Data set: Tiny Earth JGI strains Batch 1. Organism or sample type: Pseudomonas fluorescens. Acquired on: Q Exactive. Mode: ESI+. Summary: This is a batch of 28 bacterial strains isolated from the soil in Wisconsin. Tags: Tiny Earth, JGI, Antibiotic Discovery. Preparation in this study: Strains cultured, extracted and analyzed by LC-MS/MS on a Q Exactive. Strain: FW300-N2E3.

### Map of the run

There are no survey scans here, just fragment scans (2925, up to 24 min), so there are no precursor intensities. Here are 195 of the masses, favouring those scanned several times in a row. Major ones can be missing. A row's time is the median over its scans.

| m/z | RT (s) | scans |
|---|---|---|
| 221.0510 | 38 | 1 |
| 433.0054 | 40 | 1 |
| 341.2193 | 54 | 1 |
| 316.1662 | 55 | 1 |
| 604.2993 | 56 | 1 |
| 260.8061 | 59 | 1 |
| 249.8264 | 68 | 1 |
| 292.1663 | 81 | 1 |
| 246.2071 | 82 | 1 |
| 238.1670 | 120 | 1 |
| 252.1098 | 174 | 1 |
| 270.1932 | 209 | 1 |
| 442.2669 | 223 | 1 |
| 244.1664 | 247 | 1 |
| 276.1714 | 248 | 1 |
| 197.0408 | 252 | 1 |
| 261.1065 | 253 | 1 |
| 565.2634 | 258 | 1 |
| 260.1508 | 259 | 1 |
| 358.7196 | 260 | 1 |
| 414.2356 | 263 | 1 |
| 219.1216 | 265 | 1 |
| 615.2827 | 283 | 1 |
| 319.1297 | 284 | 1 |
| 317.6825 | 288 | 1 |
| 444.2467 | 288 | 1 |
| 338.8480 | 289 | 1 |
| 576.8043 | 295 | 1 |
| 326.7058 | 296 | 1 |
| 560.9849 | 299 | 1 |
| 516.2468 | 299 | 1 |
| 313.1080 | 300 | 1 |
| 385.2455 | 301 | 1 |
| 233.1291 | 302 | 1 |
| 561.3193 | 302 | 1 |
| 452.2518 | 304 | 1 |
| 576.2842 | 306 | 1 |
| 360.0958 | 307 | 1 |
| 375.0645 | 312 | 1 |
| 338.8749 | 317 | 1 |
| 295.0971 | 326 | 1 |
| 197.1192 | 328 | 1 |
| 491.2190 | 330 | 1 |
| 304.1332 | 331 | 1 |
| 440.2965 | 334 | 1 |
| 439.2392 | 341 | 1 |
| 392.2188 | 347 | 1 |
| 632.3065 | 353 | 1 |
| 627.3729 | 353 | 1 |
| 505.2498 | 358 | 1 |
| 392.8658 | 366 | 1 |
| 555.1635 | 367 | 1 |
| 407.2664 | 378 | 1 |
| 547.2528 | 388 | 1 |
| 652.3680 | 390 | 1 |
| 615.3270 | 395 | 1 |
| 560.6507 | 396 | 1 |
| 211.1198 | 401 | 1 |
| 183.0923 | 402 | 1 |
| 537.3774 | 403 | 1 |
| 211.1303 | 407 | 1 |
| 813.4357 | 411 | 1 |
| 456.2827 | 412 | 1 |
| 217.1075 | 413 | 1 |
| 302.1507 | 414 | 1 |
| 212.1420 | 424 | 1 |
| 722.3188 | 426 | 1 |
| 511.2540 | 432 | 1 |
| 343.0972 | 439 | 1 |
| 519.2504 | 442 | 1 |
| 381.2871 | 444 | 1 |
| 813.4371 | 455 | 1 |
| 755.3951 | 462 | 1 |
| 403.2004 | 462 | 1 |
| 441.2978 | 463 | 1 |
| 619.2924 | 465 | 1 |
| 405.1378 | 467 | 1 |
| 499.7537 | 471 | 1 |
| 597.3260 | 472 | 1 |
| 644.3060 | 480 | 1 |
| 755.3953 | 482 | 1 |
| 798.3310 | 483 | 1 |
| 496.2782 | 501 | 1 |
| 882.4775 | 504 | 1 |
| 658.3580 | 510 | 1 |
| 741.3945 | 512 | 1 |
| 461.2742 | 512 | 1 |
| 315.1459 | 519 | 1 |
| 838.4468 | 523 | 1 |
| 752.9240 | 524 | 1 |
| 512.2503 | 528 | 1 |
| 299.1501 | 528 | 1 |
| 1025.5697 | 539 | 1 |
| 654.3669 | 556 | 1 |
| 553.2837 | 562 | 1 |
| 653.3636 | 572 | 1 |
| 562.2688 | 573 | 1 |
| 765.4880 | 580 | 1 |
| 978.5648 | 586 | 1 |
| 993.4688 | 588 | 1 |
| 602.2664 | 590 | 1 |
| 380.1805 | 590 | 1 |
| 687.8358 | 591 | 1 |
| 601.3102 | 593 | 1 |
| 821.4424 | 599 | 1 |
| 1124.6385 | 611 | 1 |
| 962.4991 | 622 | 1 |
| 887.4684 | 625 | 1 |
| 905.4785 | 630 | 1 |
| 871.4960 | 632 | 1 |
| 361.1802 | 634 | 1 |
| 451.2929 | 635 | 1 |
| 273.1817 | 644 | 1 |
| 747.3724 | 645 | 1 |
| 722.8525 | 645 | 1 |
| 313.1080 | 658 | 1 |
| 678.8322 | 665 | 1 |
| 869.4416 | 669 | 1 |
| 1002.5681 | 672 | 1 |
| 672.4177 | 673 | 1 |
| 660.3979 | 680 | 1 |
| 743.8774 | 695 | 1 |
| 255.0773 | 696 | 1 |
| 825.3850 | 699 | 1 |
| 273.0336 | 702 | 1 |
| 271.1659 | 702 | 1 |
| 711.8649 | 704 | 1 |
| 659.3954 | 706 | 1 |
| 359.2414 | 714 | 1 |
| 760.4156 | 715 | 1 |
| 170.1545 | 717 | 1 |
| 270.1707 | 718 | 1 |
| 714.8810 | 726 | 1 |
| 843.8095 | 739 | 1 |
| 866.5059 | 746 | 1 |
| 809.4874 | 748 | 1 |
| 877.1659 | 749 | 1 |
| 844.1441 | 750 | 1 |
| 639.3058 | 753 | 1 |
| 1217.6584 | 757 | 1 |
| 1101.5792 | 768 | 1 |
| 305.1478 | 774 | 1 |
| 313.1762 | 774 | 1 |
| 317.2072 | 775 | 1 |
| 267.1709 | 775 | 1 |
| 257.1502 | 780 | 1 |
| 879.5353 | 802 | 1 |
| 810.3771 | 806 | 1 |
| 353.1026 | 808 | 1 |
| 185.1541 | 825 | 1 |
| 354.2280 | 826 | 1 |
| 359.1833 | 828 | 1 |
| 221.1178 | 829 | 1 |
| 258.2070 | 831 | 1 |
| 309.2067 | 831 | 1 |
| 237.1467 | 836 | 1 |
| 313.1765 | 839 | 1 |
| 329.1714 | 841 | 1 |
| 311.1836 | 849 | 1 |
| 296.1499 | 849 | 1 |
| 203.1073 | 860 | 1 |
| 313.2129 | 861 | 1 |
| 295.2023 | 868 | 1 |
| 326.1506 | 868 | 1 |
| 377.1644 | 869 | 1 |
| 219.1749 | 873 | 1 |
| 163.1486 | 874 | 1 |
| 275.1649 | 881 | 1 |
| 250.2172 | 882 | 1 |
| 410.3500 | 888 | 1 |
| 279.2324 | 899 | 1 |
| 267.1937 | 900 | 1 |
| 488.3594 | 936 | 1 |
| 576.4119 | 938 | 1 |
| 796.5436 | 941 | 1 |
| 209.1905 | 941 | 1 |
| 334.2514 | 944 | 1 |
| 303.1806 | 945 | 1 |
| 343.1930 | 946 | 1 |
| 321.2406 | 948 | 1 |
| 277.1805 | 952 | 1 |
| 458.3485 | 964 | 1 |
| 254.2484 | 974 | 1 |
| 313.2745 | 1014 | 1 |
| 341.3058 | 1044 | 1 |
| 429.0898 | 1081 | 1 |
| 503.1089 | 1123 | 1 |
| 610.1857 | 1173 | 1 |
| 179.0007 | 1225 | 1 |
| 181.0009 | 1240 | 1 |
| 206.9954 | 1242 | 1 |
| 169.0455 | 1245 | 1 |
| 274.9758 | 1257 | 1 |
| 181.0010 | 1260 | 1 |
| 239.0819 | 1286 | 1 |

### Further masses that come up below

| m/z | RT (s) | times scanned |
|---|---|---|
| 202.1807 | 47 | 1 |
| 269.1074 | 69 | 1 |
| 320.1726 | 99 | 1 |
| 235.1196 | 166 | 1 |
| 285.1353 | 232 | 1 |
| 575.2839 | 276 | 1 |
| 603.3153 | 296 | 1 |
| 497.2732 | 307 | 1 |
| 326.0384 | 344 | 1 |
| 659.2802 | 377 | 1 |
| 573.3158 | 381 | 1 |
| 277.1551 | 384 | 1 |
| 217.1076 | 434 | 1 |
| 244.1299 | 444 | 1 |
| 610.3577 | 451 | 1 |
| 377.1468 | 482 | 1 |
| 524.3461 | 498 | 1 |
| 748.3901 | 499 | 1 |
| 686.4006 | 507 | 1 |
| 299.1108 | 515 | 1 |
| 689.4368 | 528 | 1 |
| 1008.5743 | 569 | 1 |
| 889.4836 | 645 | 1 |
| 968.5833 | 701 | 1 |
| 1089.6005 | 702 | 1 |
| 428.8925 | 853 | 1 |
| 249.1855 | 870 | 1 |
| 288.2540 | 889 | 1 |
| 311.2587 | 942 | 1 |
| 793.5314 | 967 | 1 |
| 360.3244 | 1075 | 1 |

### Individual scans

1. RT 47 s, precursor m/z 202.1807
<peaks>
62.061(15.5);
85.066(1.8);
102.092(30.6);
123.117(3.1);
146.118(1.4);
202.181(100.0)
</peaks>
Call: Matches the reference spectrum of 4-Hydroxy-1-(2-hydroxyethyl)-2,2,6,6-tetramethylpiperidine. Formula C11H23NO2, ion [M+H]+, structure CC1(C)CC(O)CC(C)(C)N1CCO.
Assigned peaks: 62.061 = C2H8NO+; 85.066 = C5H9O+; 102.092 = C5H12NO+; 123.117 = C9H15+; 146.118 = C7H16NO2+ loss of C4H8; 202.181 = C11H24NO2+ (precursor)

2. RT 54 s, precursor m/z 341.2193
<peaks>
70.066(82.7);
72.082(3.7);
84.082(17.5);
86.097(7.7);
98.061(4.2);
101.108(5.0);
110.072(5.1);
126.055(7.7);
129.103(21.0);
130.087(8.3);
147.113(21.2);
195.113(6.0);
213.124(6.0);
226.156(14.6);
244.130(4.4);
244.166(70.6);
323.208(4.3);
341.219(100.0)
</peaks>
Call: [M+H]+ of prolylprolyllysine (C16H28N4O4); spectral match. NCCCCC(NC(=O)C1CCCN1C(=O)C1CCCN1)C(=O)O No standard was run, so an isomer is possible. Belongs to Polypeptides.
Assigned peaks: 70.066 = C4H8N+ pyrrolinium (proline/pyrrolidine immonium); 84.082 = C5H10N+; 98.061 = C5H8NO+; 101.108 = C5H13N2+; 110.072 = C5H8N3+; 126.055 = C6H8NO2+; 129.103 = C6H13N2O+; 130.087 = C6H12NO2+; 147.113 = C6H15N2O2+; 195.113 = C10H15N2O2+; 213.124 = C10H17N2O3+; 226.156 = C11H20N3O2+; 244.166 = C11H22N3O3+ loss of C5H7NO; 323.208 = C16H27N4O3+ loss of H2O; 341.219 = C16H29N4O4+ (precursor)

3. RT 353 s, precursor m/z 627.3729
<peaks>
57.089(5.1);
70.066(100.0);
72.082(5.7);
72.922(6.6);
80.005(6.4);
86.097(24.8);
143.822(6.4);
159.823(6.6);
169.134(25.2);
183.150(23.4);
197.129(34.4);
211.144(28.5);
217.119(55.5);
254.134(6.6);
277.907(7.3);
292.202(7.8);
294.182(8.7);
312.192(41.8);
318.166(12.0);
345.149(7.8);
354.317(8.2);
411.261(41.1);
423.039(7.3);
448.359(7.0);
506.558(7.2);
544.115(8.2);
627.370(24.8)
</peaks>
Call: [M+H]+ of C29H50N6O9; a weak lead is CCC(C)C(NC(=O)C1CCCN1C(=O)C(N)C(C)C)C(=O)NC(C(=O)N1CCCC1C(=O)NC(C(=O)O)C(C)O)C(C)O or something close to it. Confidence 0.52. Class: Polypeptides.
Assigned peaks: 70.066 = C4H8N+; 72.082 = C4H10N+; 86.097 = C5H12N+; 169.134 = C9H17N2O+; 183.150 = C10H19N2O+; 197.129 = C10H17N2O2+; 211.144 = C11H19N2O2+; 217.119 = C9H17N2O4+; 292.202 = C16H26N3O2+; 294.182 = C15H24N3O3+; 312.192 = C15H26N3O4+; 354.317 = C25H40N+; 627.370 = C29H51N6O9+ (precursor)
Ranked candidates for C29H50N6O9 [M+H]+: CCC(C)C(NC(=O)C1CCCN1C(=O)C(N)C(C)C)C(=O)NC(C(=O)N1CCCC1C(=O)NC(C(=O)O)C(C)O)C(C)O (0.12); CC(C)CC(NC(=O)C1CCCN1C(=O)C(N)C(C)C)C(=O)NC(C(=O)N1CCCC1C(=O)NC(C(=O)O)C(C)O)C(C)O (in silico) (0.03); not listed (0.85)

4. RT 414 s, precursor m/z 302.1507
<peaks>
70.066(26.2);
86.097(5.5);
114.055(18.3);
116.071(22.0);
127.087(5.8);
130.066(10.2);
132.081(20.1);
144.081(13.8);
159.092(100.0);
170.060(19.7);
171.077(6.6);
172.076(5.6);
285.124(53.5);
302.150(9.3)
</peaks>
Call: [M+H]+ of C16H19N3O3. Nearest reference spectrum trp-pro, NC(Cc1c[nH]c2ccccc12)C(=O)N1CCCC1C(=O)O; the fit is partial, so an isomer is as likely. Compound class: Organic acids and derivatives > Carboxylic acids and derivatives.
Assigned peaks: 132.081 = C9H10N+; 144.081 = C10H10N+; 159.092 = C10H11N2+; 170.060 = C11H8NO+; 285.124 = C16H17N2O3+ loss of NH3; 302.150 = C16H20N3O3+ (precursor)

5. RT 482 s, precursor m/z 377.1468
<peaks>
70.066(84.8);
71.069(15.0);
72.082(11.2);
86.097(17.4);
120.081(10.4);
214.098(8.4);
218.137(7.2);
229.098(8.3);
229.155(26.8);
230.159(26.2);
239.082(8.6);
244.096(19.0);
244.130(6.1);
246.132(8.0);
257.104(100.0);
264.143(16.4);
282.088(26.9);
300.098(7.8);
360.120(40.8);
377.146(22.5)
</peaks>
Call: [M+H]+ of C17H20N4O6; a weak lead is Riboflavin, Cc1cc2nc3c(=O)[nH]c(=O)nc-3n(CC(O)C(O)C(O)CO)c2cc1C or something close to it. Confidence 0.58.
Assigned peaks: 70.066 = C4H8N+; 72.082 = C4H10N+; 86.097 = C5H12N+; 120.081 = C8H10N+; 214.098 = C12H12N3O+; 229.098 = C13H13N2O2+; 239.082 = C14H11N2O2+; 244.096 = C12H12N4O2+•; 257.104 = C13H13N4O2+; 282.088 = C15H12N3O3+; 360.120 = C17H18N3O6+ loss of NH3; 377.146 = C17H21N4O6+ (precursor)
Ranked candidates for C17H20N4O6 [M+H]+: Riboflavin, Cc1cc2nc3c(=O)[nH]c(=O)nc-3n(CC(O)C(O)C(O)CO)c2cc1C (0.46); Cc1cc(CC(O)C(O)C(O)CO)c2nc3[nH]c(=O)[nH]c(=O)c3nc2c1C (0.04); not listed (0.50)

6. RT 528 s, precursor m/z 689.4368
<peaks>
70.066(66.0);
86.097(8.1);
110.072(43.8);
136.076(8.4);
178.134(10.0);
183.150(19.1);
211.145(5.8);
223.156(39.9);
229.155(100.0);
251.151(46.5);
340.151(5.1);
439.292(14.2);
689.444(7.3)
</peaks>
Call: [M+H]+ of C34H56N8O7; a weak lead is CC(C)CC(NC(=O)C1CCCN1C(=O)C(CC(C)C)NC(=O)C1CCCN1C(=O)C(CC(C)C)NC(=O)C(N)Cc1cnc[nH]1)C(=O)O or something close to it. Confidence 0.51.
Assigned peaks: 70.066 = C4H8N+; 86.097 = C5H12N+; 110.072 = C5H8N3+; 136.076 = C8H10NO+; 178.134 = C10H16N3+; 183.150 = C10H19N2O+; 211.145 = C11H19N2O2+; 223.156 = C11H19N4O+; 229.155 = C11H21N2O3+; 251.151 = C12H19N4O2+; 340.151 = C15H22N3O6+; 439.292 = C22H39N4O5+; 689.444 = C34H57N8O7+ (precursor)
Ranked candidates for C34H56N8O7 [M+H]+: CC(C)CC(NC(=O)C1CCCN1C(=O)C(CC(C)C)NC(=O)C1CCCN1C(=O)C(CC(C)C)NC(=O)C(N)Cc1cnc[nH]1)C(=O)O (0.31); CC(C)CC(N)C(=O)NC(Cc1cnc[nH]1)C(=O)NC(CC(C)C)C(=O)N1CCCC1C(=O)NC(CC(C)C)C(=O)N1CCCC1C(=O)O (0.04); not listed (0.65)

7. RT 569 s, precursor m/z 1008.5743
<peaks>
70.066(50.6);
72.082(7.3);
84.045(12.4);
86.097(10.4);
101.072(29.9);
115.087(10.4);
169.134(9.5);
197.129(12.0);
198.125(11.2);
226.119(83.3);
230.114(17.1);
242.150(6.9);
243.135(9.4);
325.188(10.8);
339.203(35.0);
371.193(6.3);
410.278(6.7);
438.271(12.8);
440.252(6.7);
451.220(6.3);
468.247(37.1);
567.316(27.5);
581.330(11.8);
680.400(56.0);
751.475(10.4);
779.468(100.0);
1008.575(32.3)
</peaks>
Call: [M+H]+ of C46H77N11O14; a weak lead is CCC(C)C(NC(=O)C(CCC(=O)O)NC(=O)C(CC(C)C)NC(=O)C(CCC(N)=O)NC(=O)C1CCCN1C(=O)C(N)C(C)C)C(=O)NC(C(=O)N1CCCC1C(=O)NC(CC(N)=O)C(=O)O)C(C)C or something close to it. Confidence 0.51.
Assigned peaks: 70.066 = C4H8N+; 72.082 = C4H10N+; 84.045 = C4H6NO+; 86.097 = C5H12N+; 101.072 = C4H9N2O+; 115.087 = C5H11N2O+; 169.134 = C9H17N2O+; 197.129 = C10H17N2O2+; 198.125 = C9H16N3O2+; 226.119 = C10H16N3O3+; 230.114 = C9H16N3O4+; 242.150 = C11H20N3O3+; 243.135 = C11H19N2O4+; 325.188 = C15H25N4O4+; 438.271 = C20H40NO9+; 1008.575 = C46H78N11O14+ (precursor)
Ranked candidates for C46H77N11O14 [M+H]+: CCC(C)C(NC(=O)C(CCC(=O)O)NC(=O)C(CC(C)C)NC(=O)C(CCC(N)=O)NC(=O)C1CCCN1C(=O)C(N)C(C)C)C(=O)NC(C(=O)N1CCCC1C(=O)NC(CC(N)=O)C(=O)O)C(C)C (0.24); not listed (0.76)

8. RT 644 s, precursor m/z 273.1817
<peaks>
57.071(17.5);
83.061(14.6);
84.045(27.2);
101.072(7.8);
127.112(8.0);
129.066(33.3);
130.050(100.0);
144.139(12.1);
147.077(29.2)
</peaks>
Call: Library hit: C(CCCCCC)C(=O)NC(CCC(N)=O)C(=O)O; C13H24N2O4; [M+H]+. A positional isomer or stereoisomer could give the same spectrum.
Assigned peaks: 57.071 = C4H9+; 83.061 = C4H7N2+; 84.045 = C4H6NO+; 101.072 = C4H9N2O+; 127.112 = C8H15O+; 129.066 = C5H9N2O2+; 130.050 = C5H8NO3+; 144.139 = C8H18NO+; 147.077 = C5H11N2O3+

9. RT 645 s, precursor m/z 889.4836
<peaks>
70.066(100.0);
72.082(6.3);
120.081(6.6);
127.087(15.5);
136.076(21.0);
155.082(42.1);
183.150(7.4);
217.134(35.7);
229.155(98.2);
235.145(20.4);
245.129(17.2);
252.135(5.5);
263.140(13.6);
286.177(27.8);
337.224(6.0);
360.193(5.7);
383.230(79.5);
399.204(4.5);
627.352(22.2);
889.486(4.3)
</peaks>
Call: [M+H]+ of C46H64N8O10; a weak lead is CCC(C)C(NC(=O)C1CCCN1C(=O)CNC(=O)C1CCCN1C(=O)C(Cc1ccccc1)NC(=O)C1CCCN1C(=O)C(Cc1ccc(O)cc1)NC(=O)C(N)C(C)C)C(=O)O or something close to it. Confidence 0.52. Class: Carboxylic acids and derivatives.
Assigned peaks: 70.066 = C4H8N+; 72.082 = C4H10N+; 120.081 = C8H10N+; 127.087 = C6H11N2O+; 136.076 = C8H10NO+; 155.082 = C7H11N2O2+; 183.150 = C10H19N2O+; 217.134 = C13H17N2O+; 229.155 = C11H21N2O3+; 235.145 = C13H19N2O2+; 245.129 = C14H17N2O2+; 252.135 = C12H18N3O3+; 263.140 = C14H19N2O3+; 286.177 = C13H24N3O4+; 360.193 = C19H26N3O4+; 627.352 = C32H47N6O7+; 889.486 = C46H65N8O10+ (precursor)
Ranked candidates for C46H64N8O10 [M+H]+: CCC(C)C(NC(=O)C1CCCN1C(=O)CNC(=O)C1CCCN1C(=O)C(Cc1ccccc1)NC(=O)C1CCCN1C(=O)C(Cc1ccc(O)cc1)NC(=O)C(N)C(C)C)C(=O)O (0.23); CCC(C)C(NC(=O)C1CCCN1C(=O)CNC(=O)C1CCCN1C(=O)C(Cc1ccccc1)NC(=O)C1CCCN1C(=O)C(NC(=O)C(N)Cc1ccc(O)cc1)C(C)C)C(=O)O (in silico) (0.03); not listed (0.74)

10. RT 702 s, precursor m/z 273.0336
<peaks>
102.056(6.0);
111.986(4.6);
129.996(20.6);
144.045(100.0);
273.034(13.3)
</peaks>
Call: Likely Indolokine A5, O=C(O)c1csc(C(=O)c2c[nH]c3ccccc23)n1 (C13H8N2O3S, [M+H]+). Confidence 0.73. Class: Indoles and derivatives.
Assigned peaks: 111.986 = C4H2NOS+; 129.996 = C4H4NO2S+; 144.045 = C9H6NO+; 273.034 = C13H9N2O3S+ (precursor)
Ranked candidates for C13H8N2O3S [M+H]+: Indolokine A5, O=C(O)c1csc(C(=O)c2c[nH]c3ccccc23)n1 (0.73); 1H-indole-3-carbonyl 1,3-thiazole-4-carboxylate, O=C(OC(=O)c1c[nH]c2ccccc12)c1cscn1 (0.03); not listed (0.24)

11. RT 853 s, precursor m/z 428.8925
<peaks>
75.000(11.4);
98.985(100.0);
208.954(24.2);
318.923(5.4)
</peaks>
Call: Likely Tris(1,3-dichloro-2-propyl) phosphate, O=P(OC(CCl)CCl)(OC(CCl)CCl)OC(CCl)CCl (C9H15Cl6O4P, [M+H]+).

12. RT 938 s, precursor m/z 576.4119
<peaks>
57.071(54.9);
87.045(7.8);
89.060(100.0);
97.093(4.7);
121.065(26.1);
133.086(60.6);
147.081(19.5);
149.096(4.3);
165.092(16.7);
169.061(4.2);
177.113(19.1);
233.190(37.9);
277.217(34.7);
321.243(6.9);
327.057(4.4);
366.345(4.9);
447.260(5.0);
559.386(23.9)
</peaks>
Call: Tentatively Anapoe-X-114, CC(C)(C)CC(C)(C)c1ccc(OCCOCCOCCOCCOCCOCCOCCOCCO)cc1 (C30H54O9, [M+NH4]+). Confidence 0.53.
Assigned peaks: 57.071 = C4H9+; 87.045 = C4H7O2+; 89.060 = C4H9O2+; 121.065 = C8H9O+; 133.086 = C6H13O3+; 147.081 = C10H11O+; 149.096 = C10H13O+; 165.092 = C10H13O2+; 177.113 = C8H17O4+; 233.190 = C16H25O+; 277.217 = C18H29O2+; 447.260 = C22H39O9+; 559.386 = C30H55O9+ loss of NH3
Ranked candidates for C30H54O9 [M+NH4]+: Anapoe-X-114, CC(C)(C)CC(C)(C)c1ccc(OCCOCCOCCOCCOCCOCCOCCOCCO)cc1 (0.53); CCCCCCCCc1ccc(OCCOCCOCCOCCOCCOCCOCCOCCO)cc1 (0.11); not listed (0.36)

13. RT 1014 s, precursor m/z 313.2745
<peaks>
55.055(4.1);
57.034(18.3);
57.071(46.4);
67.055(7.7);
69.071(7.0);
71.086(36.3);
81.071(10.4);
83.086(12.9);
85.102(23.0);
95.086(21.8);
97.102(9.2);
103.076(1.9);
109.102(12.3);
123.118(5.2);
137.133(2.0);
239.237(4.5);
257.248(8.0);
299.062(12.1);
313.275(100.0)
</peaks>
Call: Likely the lipid MG 16:0 (C19H38O4, [M+H-H2O]+). Confidence 0.84.
Assigned peaks: 55.055 = C4H7+; 57.034 = C3H5O+; 57.071 = C4H9+; 67.055 = C5H7+; 69.071 = C5H9+; 71.086 = C5H11+; 81.071 = C6H9+; 83.086 = C6H11+; 85.102 = C6H13+; 95.086 = C7H11+; 97.102 = C7H13+; 103.076 = C5H11O2+; 109.102 = C8H13+; 123.118 = C9H15+; 137.133 = C10H17+; 239.237 = C16H31O+ loss of C3H6O2; 257.248 = C16H33O2+ loss of C3H4O; 313.275 = C19H37O3+ (precursor)

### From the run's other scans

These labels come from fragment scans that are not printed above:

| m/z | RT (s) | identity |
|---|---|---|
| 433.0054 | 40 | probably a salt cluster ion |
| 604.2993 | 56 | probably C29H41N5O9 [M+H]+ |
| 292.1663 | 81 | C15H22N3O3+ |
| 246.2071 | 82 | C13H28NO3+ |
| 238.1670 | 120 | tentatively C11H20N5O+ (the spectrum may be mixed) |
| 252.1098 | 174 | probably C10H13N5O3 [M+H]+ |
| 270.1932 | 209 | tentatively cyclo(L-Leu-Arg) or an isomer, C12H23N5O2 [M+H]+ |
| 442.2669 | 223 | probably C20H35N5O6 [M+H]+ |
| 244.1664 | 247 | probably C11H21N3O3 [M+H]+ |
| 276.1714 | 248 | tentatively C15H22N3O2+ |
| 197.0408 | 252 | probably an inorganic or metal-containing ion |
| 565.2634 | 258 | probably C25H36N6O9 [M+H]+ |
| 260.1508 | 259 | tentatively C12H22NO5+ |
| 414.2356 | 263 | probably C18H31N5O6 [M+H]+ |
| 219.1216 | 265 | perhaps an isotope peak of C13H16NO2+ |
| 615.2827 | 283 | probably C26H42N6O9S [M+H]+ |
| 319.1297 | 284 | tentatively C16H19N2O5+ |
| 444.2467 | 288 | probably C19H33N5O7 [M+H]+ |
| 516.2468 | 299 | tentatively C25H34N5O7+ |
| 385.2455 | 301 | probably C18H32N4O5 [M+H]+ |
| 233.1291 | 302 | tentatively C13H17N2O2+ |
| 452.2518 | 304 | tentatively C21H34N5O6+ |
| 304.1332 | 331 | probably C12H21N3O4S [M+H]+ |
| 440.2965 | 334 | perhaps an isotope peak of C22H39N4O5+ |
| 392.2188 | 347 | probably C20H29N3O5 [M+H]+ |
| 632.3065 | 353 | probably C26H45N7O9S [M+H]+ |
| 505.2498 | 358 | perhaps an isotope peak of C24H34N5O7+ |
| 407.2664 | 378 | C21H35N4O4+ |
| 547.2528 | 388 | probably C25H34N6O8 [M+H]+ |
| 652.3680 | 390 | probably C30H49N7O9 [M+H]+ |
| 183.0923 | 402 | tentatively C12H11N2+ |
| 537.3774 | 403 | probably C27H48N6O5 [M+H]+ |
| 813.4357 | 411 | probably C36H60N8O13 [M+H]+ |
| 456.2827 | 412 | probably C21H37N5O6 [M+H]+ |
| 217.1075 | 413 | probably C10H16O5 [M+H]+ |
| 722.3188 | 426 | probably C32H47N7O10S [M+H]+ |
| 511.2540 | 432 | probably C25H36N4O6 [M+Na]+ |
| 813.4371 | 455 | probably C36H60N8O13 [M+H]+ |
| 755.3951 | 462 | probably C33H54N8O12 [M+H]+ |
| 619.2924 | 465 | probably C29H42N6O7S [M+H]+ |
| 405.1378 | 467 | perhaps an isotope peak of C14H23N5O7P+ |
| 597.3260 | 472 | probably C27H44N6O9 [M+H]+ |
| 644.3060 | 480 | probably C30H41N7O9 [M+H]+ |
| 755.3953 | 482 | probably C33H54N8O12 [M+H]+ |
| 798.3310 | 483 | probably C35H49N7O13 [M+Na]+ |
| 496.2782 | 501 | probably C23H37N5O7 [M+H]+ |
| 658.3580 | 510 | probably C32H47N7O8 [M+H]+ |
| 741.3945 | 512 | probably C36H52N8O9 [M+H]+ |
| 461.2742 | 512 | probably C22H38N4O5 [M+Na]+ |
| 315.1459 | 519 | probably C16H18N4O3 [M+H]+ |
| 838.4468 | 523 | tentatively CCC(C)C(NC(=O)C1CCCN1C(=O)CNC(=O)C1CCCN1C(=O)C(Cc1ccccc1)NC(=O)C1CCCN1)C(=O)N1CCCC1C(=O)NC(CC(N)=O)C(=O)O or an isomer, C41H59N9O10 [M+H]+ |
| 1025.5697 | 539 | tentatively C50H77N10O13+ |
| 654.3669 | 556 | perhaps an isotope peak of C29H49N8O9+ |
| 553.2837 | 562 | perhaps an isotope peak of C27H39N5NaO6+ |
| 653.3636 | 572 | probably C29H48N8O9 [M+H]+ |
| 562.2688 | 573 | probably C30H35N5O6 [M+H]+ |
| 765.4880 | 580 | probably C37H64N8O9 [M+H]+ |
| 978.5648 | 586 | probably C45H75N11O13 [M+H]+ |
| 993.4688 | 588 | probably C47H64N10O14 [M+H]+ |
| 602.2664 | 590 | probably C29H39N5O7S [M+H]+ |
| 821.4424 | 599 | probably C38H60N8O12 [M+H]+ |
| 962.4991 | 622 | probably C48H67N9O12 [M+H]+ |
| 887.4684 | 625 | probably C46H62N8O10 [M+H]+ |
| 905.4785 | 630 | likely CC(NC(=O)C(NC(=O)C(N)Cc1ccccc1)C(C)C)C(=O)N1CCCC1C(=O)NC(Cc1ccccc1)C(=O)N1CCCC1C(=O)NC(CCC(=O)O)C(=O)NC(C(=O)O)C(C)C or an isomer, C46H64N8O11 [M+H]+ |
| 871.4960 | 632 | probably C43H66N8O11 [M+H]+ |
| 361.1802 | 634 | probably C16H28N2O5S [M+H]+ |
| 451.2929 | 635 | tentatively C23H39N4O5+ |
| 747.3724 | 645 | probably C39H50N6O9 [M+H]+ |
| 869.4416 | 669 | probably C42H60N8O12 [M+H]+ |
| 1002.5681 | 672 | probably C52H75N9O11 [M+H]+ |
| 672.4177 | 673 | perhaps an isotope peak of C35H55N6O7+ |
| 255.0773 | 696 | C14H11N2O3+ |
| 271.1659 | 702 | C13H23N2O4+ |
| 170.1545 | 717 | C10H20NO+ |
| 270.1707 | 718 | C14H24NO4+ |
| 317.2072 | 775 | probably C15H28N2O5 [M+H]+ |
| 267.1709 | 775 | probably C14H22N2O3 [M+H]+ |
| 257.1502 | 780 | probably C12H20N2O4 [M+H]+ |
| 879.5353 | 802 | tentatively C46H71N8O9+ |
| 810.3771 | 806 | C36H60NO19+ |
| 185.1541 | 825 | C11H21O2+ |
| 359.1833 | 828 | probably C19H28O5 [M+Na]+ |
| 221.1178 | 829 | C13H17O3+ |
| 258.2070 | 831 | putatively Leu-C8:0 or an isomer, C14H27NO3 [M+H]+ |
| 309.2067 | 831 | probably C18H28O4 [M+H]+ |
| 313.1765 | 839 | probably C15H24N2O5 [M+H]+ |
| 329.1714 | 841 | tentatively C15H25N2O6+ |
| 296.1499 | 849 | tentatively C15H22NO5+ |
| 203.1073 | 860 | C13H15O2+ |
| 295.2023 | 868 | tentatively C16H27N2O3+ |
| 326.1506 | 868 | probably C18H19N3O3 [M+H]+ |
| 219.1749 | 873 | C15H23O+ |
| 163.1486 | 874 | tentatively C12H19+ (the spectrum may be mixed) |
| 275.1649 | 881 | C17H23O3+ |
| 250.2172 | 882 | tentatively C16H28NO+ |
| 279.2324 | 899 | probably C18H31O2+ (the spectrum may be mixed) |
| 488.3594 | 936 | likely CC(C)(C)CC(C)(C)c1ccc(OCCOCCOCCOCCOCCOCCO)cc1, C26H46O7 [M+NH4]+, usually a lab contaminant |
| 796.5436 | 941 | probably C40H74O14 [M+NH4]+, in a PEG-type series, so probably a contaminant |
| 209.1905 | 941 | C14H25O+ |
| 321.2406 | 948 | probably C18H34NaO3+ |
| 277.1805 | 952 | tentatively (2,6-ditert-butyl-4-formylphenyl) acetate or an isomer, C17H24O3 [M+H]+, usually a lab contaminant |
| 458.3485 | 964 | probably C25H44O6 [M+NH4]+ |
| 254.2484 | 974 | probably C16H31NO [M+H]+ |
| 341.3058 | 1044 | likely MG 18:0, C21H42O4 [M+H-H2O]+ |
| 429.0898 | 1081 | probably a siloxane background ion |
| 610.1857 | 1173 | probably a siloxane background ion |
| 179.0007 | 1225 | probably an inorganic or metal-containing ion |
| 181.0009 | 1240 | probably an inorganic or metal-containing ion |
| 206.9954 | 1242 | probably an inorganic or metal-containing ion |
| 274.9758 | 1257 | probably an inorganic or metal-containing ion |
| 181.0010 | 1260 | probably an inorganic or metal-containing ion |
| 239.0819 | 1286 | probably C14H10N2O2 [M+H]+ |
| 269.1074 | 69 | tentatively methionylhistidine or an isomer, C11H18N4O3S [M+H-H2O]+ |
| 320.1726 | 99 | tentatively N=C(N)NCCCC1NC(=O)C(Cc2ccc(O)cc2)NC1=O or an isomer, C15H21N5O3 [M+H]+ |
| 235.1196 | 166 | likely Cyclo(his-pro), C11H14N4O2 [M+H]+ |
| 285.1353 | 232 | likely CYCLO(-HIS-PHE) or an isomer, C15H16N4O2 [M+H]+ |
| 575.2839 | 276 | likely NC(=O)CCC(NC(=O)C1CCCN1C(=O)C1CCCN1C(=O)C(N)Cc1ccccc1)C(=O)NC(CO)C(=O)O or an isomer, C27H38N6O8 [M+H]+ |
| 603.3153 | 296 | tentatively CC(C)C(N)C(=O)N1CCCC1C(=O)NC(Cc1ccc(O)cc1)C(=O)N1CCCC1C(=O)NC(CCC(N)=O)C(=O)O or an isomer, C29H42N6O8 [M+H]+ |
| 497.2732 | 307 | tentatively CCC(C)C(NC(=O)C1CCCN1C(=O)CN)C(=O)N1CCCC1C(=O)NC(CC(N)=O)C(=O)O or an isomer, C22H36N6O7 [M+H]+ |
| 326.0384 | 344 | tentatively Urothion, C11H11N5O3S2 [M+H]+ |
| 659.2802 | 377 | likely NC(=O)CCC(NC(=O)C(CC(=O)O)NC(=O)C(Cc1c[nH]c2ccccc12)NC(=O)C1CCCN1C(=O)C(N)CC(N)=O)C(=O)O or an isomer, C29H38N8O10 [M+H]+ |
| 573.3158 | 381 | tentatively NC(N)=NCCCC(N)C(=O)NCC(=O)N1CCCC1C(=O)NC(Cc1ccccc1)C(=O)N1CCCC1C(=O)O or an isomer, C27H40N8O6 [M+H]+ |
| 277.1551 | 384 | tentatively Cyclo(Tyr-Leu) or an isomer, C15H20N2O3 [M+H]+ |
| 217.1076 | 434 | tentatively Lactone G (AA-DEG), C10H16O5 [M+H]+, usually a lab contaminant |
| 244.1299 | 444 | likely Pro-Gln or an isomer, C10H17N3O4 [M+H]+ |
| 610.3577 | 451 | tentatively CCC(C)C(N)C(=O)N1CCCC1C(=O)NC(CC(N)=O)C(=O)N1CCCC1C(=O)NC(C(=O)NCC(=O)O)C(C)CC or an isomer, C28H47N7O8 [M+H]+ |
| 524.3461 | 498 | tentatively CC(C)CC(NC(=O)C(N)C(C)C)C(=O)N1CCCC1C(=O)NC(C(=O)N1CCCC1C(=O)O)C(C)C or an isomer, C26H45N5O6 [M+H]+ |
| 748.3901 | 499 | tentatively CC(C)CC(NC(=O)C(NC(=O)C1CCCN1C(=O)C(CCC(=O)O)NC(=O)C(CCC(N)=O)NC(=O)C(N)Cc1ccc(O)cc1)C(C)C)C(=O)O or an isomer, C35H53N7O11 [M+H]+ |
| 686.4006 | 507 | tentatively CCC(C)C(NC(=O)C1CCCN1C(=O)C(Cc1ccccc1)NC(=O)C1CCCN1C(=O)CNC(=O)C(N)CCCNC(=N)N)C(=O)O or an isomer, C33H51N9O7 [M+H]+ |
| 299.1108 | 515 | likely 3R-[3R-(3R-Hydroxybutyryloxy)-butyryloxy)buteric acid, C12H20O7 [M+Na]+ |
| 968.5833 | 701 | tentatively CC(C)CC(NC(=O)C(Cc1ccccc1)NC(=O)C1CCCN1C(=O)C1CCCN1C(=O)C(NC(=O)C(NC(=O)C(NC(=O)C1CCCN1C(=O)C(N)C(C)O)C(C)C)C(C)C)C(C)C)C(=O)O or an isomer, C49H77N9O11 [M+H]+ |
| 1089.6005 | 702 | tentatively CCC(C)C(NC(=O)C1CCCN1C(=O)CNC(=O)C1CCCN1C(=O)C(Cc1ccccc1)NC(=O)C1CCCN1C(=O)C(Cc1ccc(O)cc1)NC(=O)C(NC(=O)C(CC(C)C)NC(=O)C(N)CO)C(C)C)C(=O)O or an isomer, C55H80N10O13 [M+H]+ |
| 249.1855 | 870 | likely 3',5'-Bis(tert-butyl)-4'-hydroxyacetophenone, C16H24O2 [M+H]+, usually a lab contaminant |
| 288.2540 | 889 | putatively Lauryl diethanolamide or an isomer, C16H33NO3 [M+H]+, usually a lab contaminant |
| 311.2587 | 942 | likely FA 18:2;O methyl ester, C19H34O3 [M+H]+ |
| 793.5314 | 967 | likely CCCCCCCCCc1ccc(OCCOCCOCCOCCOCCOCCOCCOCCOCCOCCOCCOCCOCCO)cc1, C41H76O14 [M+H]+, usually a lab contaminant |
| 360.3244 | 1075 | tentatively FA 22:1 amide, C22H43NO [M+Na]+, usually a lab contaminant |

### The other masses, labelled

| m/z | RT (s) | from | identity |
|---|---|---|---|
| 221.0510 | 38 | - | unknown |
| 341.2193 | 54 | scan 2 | putatively prolylprolyllysine, C16H28N4O4 [M+H]+ |
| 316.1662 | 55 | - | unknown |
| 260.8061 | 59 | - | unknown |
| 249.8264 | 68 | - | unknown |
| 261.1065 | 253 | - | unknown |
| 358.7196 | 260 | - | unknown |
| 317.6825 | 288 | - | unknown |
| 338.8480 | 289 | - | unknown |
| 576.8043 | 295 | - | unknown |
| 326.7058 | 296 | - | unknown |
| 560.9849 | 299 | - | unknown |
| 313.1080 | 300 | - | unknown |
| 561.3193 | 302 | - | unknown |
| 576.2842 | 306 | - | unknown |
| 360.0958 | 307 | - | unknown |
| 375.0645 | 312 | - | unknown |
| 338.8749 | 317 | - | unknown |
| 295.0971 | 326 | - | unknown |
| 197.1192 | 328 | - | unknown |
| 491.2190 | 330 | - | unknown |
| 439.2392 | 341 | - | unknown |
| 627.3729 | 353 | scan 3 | tentatively CCC(C)C(NC(=O)C1CCCN1C(=O)C(N)C(C)C)C(=O)NC(C(=O)N1CCCC1C(=O)NC(C(=O)O)C(C)O)C(C)O or an isomer, C29H50N6O9 [M+H]+ |
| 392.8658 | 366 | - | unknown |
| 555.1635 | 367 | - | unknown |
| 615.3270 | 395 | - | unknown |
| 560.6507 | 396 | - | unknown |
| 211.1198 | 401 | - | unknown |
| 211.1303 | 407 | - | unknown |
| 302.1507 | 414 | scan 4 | tentatively trp-pro or an isomer, C16H19N3O3 [M+H]+ |
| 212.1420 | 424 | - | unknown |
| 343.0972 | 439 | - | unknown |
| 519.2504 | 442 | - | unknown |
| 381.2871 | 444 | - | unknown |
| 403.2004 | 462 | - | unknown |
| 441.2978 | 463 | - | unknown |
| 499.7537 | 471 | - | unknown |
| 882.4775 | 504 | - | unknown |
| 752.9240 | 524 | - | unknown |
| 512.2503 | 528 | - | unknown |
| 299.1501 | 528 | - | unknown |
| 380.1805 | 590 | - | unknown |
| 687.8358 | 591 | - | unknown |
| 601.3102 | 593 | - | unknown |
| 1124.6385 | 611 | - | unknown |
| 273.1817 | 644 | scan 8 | putatively CCCCCCCC(=O)NC(CCC(N)=O)C(=O)O, C13H24N2O4 [M+H]+ |
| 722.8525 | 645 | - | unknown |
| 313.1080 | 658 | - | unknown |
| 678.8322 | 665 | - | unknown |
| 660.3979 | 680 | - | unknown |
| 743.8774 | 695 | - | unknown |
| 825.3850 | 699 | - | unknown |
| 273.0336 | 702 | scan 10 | likely Indolokine A5, C13H8N2O3S [M+H]+ |
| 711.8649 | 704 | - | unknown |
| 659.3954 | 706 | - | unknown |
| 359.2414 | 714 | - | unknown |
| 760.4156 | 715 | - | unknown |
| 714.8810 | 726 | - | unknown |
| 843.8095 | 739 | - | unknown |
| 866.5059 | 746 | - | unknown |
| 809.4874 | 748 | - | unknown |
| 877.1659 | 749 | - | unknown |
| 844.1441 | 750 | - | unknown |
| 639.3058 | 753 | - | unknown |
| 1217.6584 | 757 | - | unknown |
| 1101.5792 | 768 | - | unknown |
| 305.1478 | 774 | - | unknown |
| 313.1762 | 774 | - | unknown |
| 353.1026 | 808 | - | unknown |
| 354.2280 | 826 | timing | probably [M+NH4]+ of the molecule that gives 359.1833 (C19H28O5) |
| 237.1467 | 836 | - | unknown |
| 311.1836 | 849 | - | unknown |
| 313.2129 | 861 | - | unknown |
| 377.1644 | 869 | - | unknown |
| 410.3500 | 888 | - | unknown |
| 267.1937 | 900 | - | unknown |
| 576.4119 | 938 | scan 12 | tentatively Anapoe-X-114, C30H54O9 [M+NH4]+, usually a lab contaminant |
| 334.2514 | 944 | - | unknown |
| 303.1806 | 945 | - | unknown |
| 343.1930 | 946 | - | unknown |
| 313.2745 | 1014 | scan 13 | likely MG 16:0, C19H38O4 [M+H-H2O]+ |
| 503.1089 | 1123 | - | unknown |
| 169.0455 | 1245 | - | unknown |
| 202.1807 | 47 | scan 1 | putatively 4-Hydroxy-1-(2-hydroxyethyl)-2,2,6,6-tetramethylpiperidine, C11H23NO2 [M+H]+, usually a lab contaminant |
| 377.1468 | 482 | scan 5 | tentatively Riboflavin or an isomer, C17H20N4O6 [M+H]+ |
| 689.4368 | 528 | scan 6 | tentatively CC(C)CC(NC(=O)C1CCCN1C(=O)C(CC(C)C)NC(=O)C1CCCN1C(=O)C(CC(C)C)NC(=O)C(N)Cc1cnc[nH]1)C(=O)O or an isomer, C34H56N8O7 [M+H]+ |
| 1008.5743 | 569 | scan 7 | tentatively CCC(C)C(NC(=O)C(CCC(=O)O)NC(=O)C(CC(C)C)NC(=O)C(CCC(N)=O)NC(=O)C1CCCN1C(=O)C(N)C(C)C)C(=O)NC(C(=O)N1CCCC1C(=O)NC(CC(N)=O)C(=O)O)C(C)C or an isomer, C46H77N11O14 [M+H]+ |
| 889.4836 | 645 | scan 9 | tentatively CCC(C)C(NC(=O)C1CCCN1C(=O)CNC(=O)C1CCCN1C(=O)C(Cc1ccccc1)NC(=O)C1CCCN1C(=O)C(Cc1ccc(O)cc1)NC(=O)C(N)C(C)C)C(=O)O or an isomer, C46H64N8O10 [M+H]+ |
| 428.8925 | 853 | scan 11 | likely Tris(1,3-dichloro-2-propyl) phosphate, C9H15Cl6O4P [M+H]+, usually a lab contaminant |

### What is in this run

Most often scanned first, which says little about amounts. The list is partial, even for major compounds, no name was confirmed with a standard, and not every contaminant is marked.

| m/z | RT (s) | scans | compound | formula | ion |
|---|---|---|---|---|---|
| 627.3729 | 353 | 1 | tentatively CCC(C)C(NC(=O)C1CCCN1C(=O)C(N)C(C)C)C(=O)NC(C(=O)N1CCCC1C(=O)NC(C(=O)O)C(C)O)C(C)O or an isomer | C29H50N6O9 | [M+H]+ |
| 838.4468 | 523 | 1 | tentatively CCC(C)C(NC(=O)C1CCCN1C(=O)CNC(=O)C1CCCN1C(=O)C(Cc1ccccc1)NC(=O)C1CCCN1)C(=O)N1CCCC1C(=O)NC(CC(N)=O)C(=O)O or an isomer | C41H59N9O10 | [M+H]+ |
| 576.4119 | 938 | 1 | tentatively Anapoe-X-114, usually a lab contaminant | C30H54O9 | [M+NH4]+ |
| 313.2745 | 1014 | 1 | likely MG 16:0 | C19H38O4 | [M+H-H2O]+ |
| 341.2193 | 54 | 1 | putatively prolylprolyllysine | C16H28N4O4 | [M+H]+ |
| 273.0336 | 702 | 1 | likely Indolokine A5 | C13H8N2O3S | [M+H]+ |
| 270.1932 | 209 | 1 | tentatively cyclo(L-Leu-Arg) or an isomer | C12H23N5O2 | [M+H]+ |
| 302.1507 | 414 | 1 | tentatively trp-pro or an isomer | C16H19N3O3 | [M+H]+ |
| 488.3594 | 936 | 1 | likely CC(C)(C)CC(C)(C)c1ccc(OCCOCCOCCOCCOCCOCCO)cc1, usually a lab contaminant | C26H46O7 | [M+NH4]+ |
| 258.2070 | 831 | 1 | putatively Leu-C8:0 or an isomer | C14H27NO3 | [M+H]+ |
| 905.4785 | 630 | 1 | likely CC(NC(=O)C(NC(=O)C(N)Cc1ccccc1)C(C)C)C(=O)N1CCCC1C(=O)NC(Cc1ccccc1)C(=O)N1CCCC1C(=O)NC(CCC(=O)O)C(=O)NC(C(=O)O)C(C)C or an isomer | C46H64N8O11 | [M+H]+ |
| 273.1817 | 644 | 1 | putatively CCCCCCCC(=O)NC(CCC(N)=O)C(=O)O | C13H24N2O4 | [M+H]+ |
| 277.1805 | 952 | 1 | tentatively (2,6-ditert-butyl-4-formylphenyl) acetate or an isomer, usually a lab contaminant | C17H24O3 | [M+H]+ |
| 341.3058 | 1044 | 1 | likely MG 18:0 | C21H42O4 | [M+H-H2O]+ |
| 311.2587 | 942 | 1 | likely FA 18:2;O methyl ester | C19H34O3 | [M+H]+ |
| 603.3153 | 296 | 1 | tentatively CC(C)C(N)C(=O)N1CCCC1C(=O)NC(Cc1ccc(O)cc1)C(=O)N1CCCC1C(=O)NC(CCC(N)=O)C(=O)O or an isomer | C29H42N6O8 | [M+H]+ |
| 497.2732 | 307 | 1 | tentatively CCC(C)C(NC(=O)C1CCCN1C(=O)CN)C(=O)N1CCCC1C(=O)NC(CC(N)=O)C(=O)O or an isomer | C22H36N6O7 | [M+H]+ |
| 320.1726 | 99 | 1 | tentatively N=C(N)NCCCC1NC(=O)C(Cc2ccc(O)cc2)NC1=O or an isomer | C15H21N5O3 | [M+H]+ |
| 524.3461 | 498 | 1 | tentatively CC(C)CC(NC(=O)C(N)C(C)C)C(=O)N1CCCC1C(=O)NC(C(=O)N1CCCC1C(=O)O)C(C)C or an isomer | C26H45N5O6 | [M+H]+ |
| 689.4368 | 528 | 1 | tentatively CC(C)CC(NC(=O)C1CCCN1C(=O)C(CC(C)C)NC(=O)C1CCCN1C(=O)C(CC(C)C)NC(=O)C(N)Cc1cnc[nH]1)C(=O)O or an isomer | C34H56N8O7 | [M+H]+ |
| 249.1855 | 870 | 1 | likely 3',5'-Bis(tert-butyl)-4'-hydroxyacetophenone, usually a lab contaminant | C16H24O2 | [M+H]+ |
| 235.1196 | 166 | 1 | likely Cyclo(his-pro) | C11H14N4O2 | [M+H]+ |
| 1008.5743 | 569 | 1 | tentatively CCC(C)C(NC(=O)C(CCC(=O)O)NC(=O)C(CC(C)C)NC(=O)C(CCC(N)=O)NC(=O)C1CCCN1C(=O)C(N)C(C)C)C(=O)NC(C(=O)N1CCCC1C(=O)NC(CC(N)=O)C(=O)O)C(C)C or an isomer | C46H77N11O14 | [M+H]+ |
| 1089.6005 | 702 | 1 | tentatively CCC(C)C(NC(=O)C1CCCN1C(=O)CNC(=O)C1CCCN1C(=O)C(Cc1ccccc1)NC(=O)C1CCCN1C(=O)C(Cc1ccc(O)cc1)NC(=O)C(NC(=O)C(CC(C)C)NC(=O)C(N)CO)C(C)C)C(=O)O or an isomer | C55H80N10O13 | [M+H]+ |
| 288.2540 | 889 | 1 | putatively Lauryl diethanolamide or an isomer, usually a lab contaminant | C16H33NO3 | [M+H]+ |
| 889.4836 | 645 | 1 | tentatively CCC(C)C(NC(=O)C1CCCN1C(=O)CNC(=O)C1CCCN1C(=O)C(Cc1ccccc1)NC(=O)C1CCCN1C(=O)C(Cc1ccc(O)cc1)NC(=O)C(N)C(C)C)C(=O)O or an isomer | C46H64N8O10 | [M+H]+ |
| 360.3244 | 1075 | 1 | tentatively FA 22:1 amide, usually a lab contaminant | C22H43NO | [M+Na]+ |
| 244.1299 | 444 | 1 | likely Pro-Gln or an isomer | C10H17N3O4 | [M+H]+ |
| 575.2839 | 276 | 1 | likely NC(=O)CCC(NC(=O)C1CCCN1C(=O)C1CCCN1C(=O)C(N)Cc1ccccc1)C(=O)NC(CO)C(=O)O or an isomer | C27H38N6O8 | [M+H]+ |
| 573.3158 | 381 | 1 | tentatively NC(N)=NCCCC(N)C(=O)NCC(=O)N1CCCC1C(=O)NC(Cc1ccccc1)C(=O)N1CCCC1C(=O)O or an isomer | C27H40N8O6 | [M+H]+ |
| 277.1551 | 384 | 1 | tentatively Cyclo(Tyr-Leu) or an isomer | C15H20N2O3 | [M+H]+ |
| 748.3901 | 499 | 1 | tentatively CC(C)CC(NC(=O)C(NC(=O)C1CCCN1C(=O)C(CCC(=O)O)NC(=O)C(CCC(N)=O)NC(=O)C(N)Cc1ccc(O)cc1)C(C)C)C(=O)O or an isomer | C35H53N7O11 | [M+H]+ |
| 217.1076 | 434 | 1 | tentatively Lactone G (AA-DEG), usually a lab contaminant | C10H16O5 | [M+H]+ |
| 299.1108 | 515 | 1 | likely 3R-[3R-(3R-Hydroxybutyryloxy)-butyryloxy)buteric acid | C12H20O7 | [M+Na]+ |
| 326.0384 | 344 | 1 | tentatively Urothion | C11H11N5O3S2 | [M+H]+ |
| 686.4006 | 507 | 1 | tentatively CCC(C)C(NC(=O)C1CCCN1C(=O)C(Cc1ccccc1)NC(=O)C1CCCN1C(=O)CNC(=O)C(N)CCCNC(=N)N)C(=O)O or an isomer | C33H51N9O7 | [M+H]+ |
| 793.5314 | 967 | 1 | likely CCCCCCCCCc1ccc(OCCOCCOCCOCCOCCOCCOCCOCCOCCOCCOCCOCCOCCO)cc1, usually a lab contaminant | C41H76O14 | [M+H]+ |
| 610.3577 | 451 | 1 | tentatively CCC(C)C(N)C(=O)N1CCCC1C(=O)NC(CC(N)=O)C(=O)N1CCCC1C(=O)NC(C(=O)NCC(=O)O)C(C)CC or an isomer | C28H47N7O8 | [M+H]+ |
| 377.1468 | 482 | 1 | tentatively Riboflavin or an isomer | C17H20N4O6 | [M+H]+ |
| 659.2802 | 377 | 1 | likely NC(=O)CCC(NC(=O)C(CC(=O)O)NC(=O)C(Cc1c[nH]c2ccccc12)NC(=O)C1CCCN1C(=O)C(N)CC(N)=O)C(=O)O or an isomer | C29H38N8O10 | [M+H]+ |
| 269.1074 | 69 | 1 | tentatively methionylhistidine or an isomer | C11H18N4O3S | [M+H-H2O]+ |
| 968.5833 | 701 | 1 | tentatively CC(C)CC(NC(=O)C(Cc1ccccc1)NC(=O)C1CCCN1C(=O)C1CCCN1C(=O)C(NC(=O)C(NC(=O)C(NC(=O)C1CCCN1C(=O)C(N)C(C)O)C(C)C)C(C)C)C(C)C)C(=O)O or an isomer | C49H77N9O11 | [M+H]+ |
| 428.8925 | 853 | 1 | likely Tris(1,3-dichloro-2-propyl) phosphate, usually a lab contaminant | C9H15Cl6O4P | [M+H]+ |
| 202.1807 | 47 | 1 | putatively 4-Hydroxy-1-(2-hydroxyethyl)-2,2,6,6-tetramethylpiperidine, usually a lab contaminant | C11H23NO2 | [M+H]+ |
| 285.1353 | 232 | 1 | likely CYCLO(-HIS-PHE) or an isomer | C15H16N4O2 | [M+H]+ |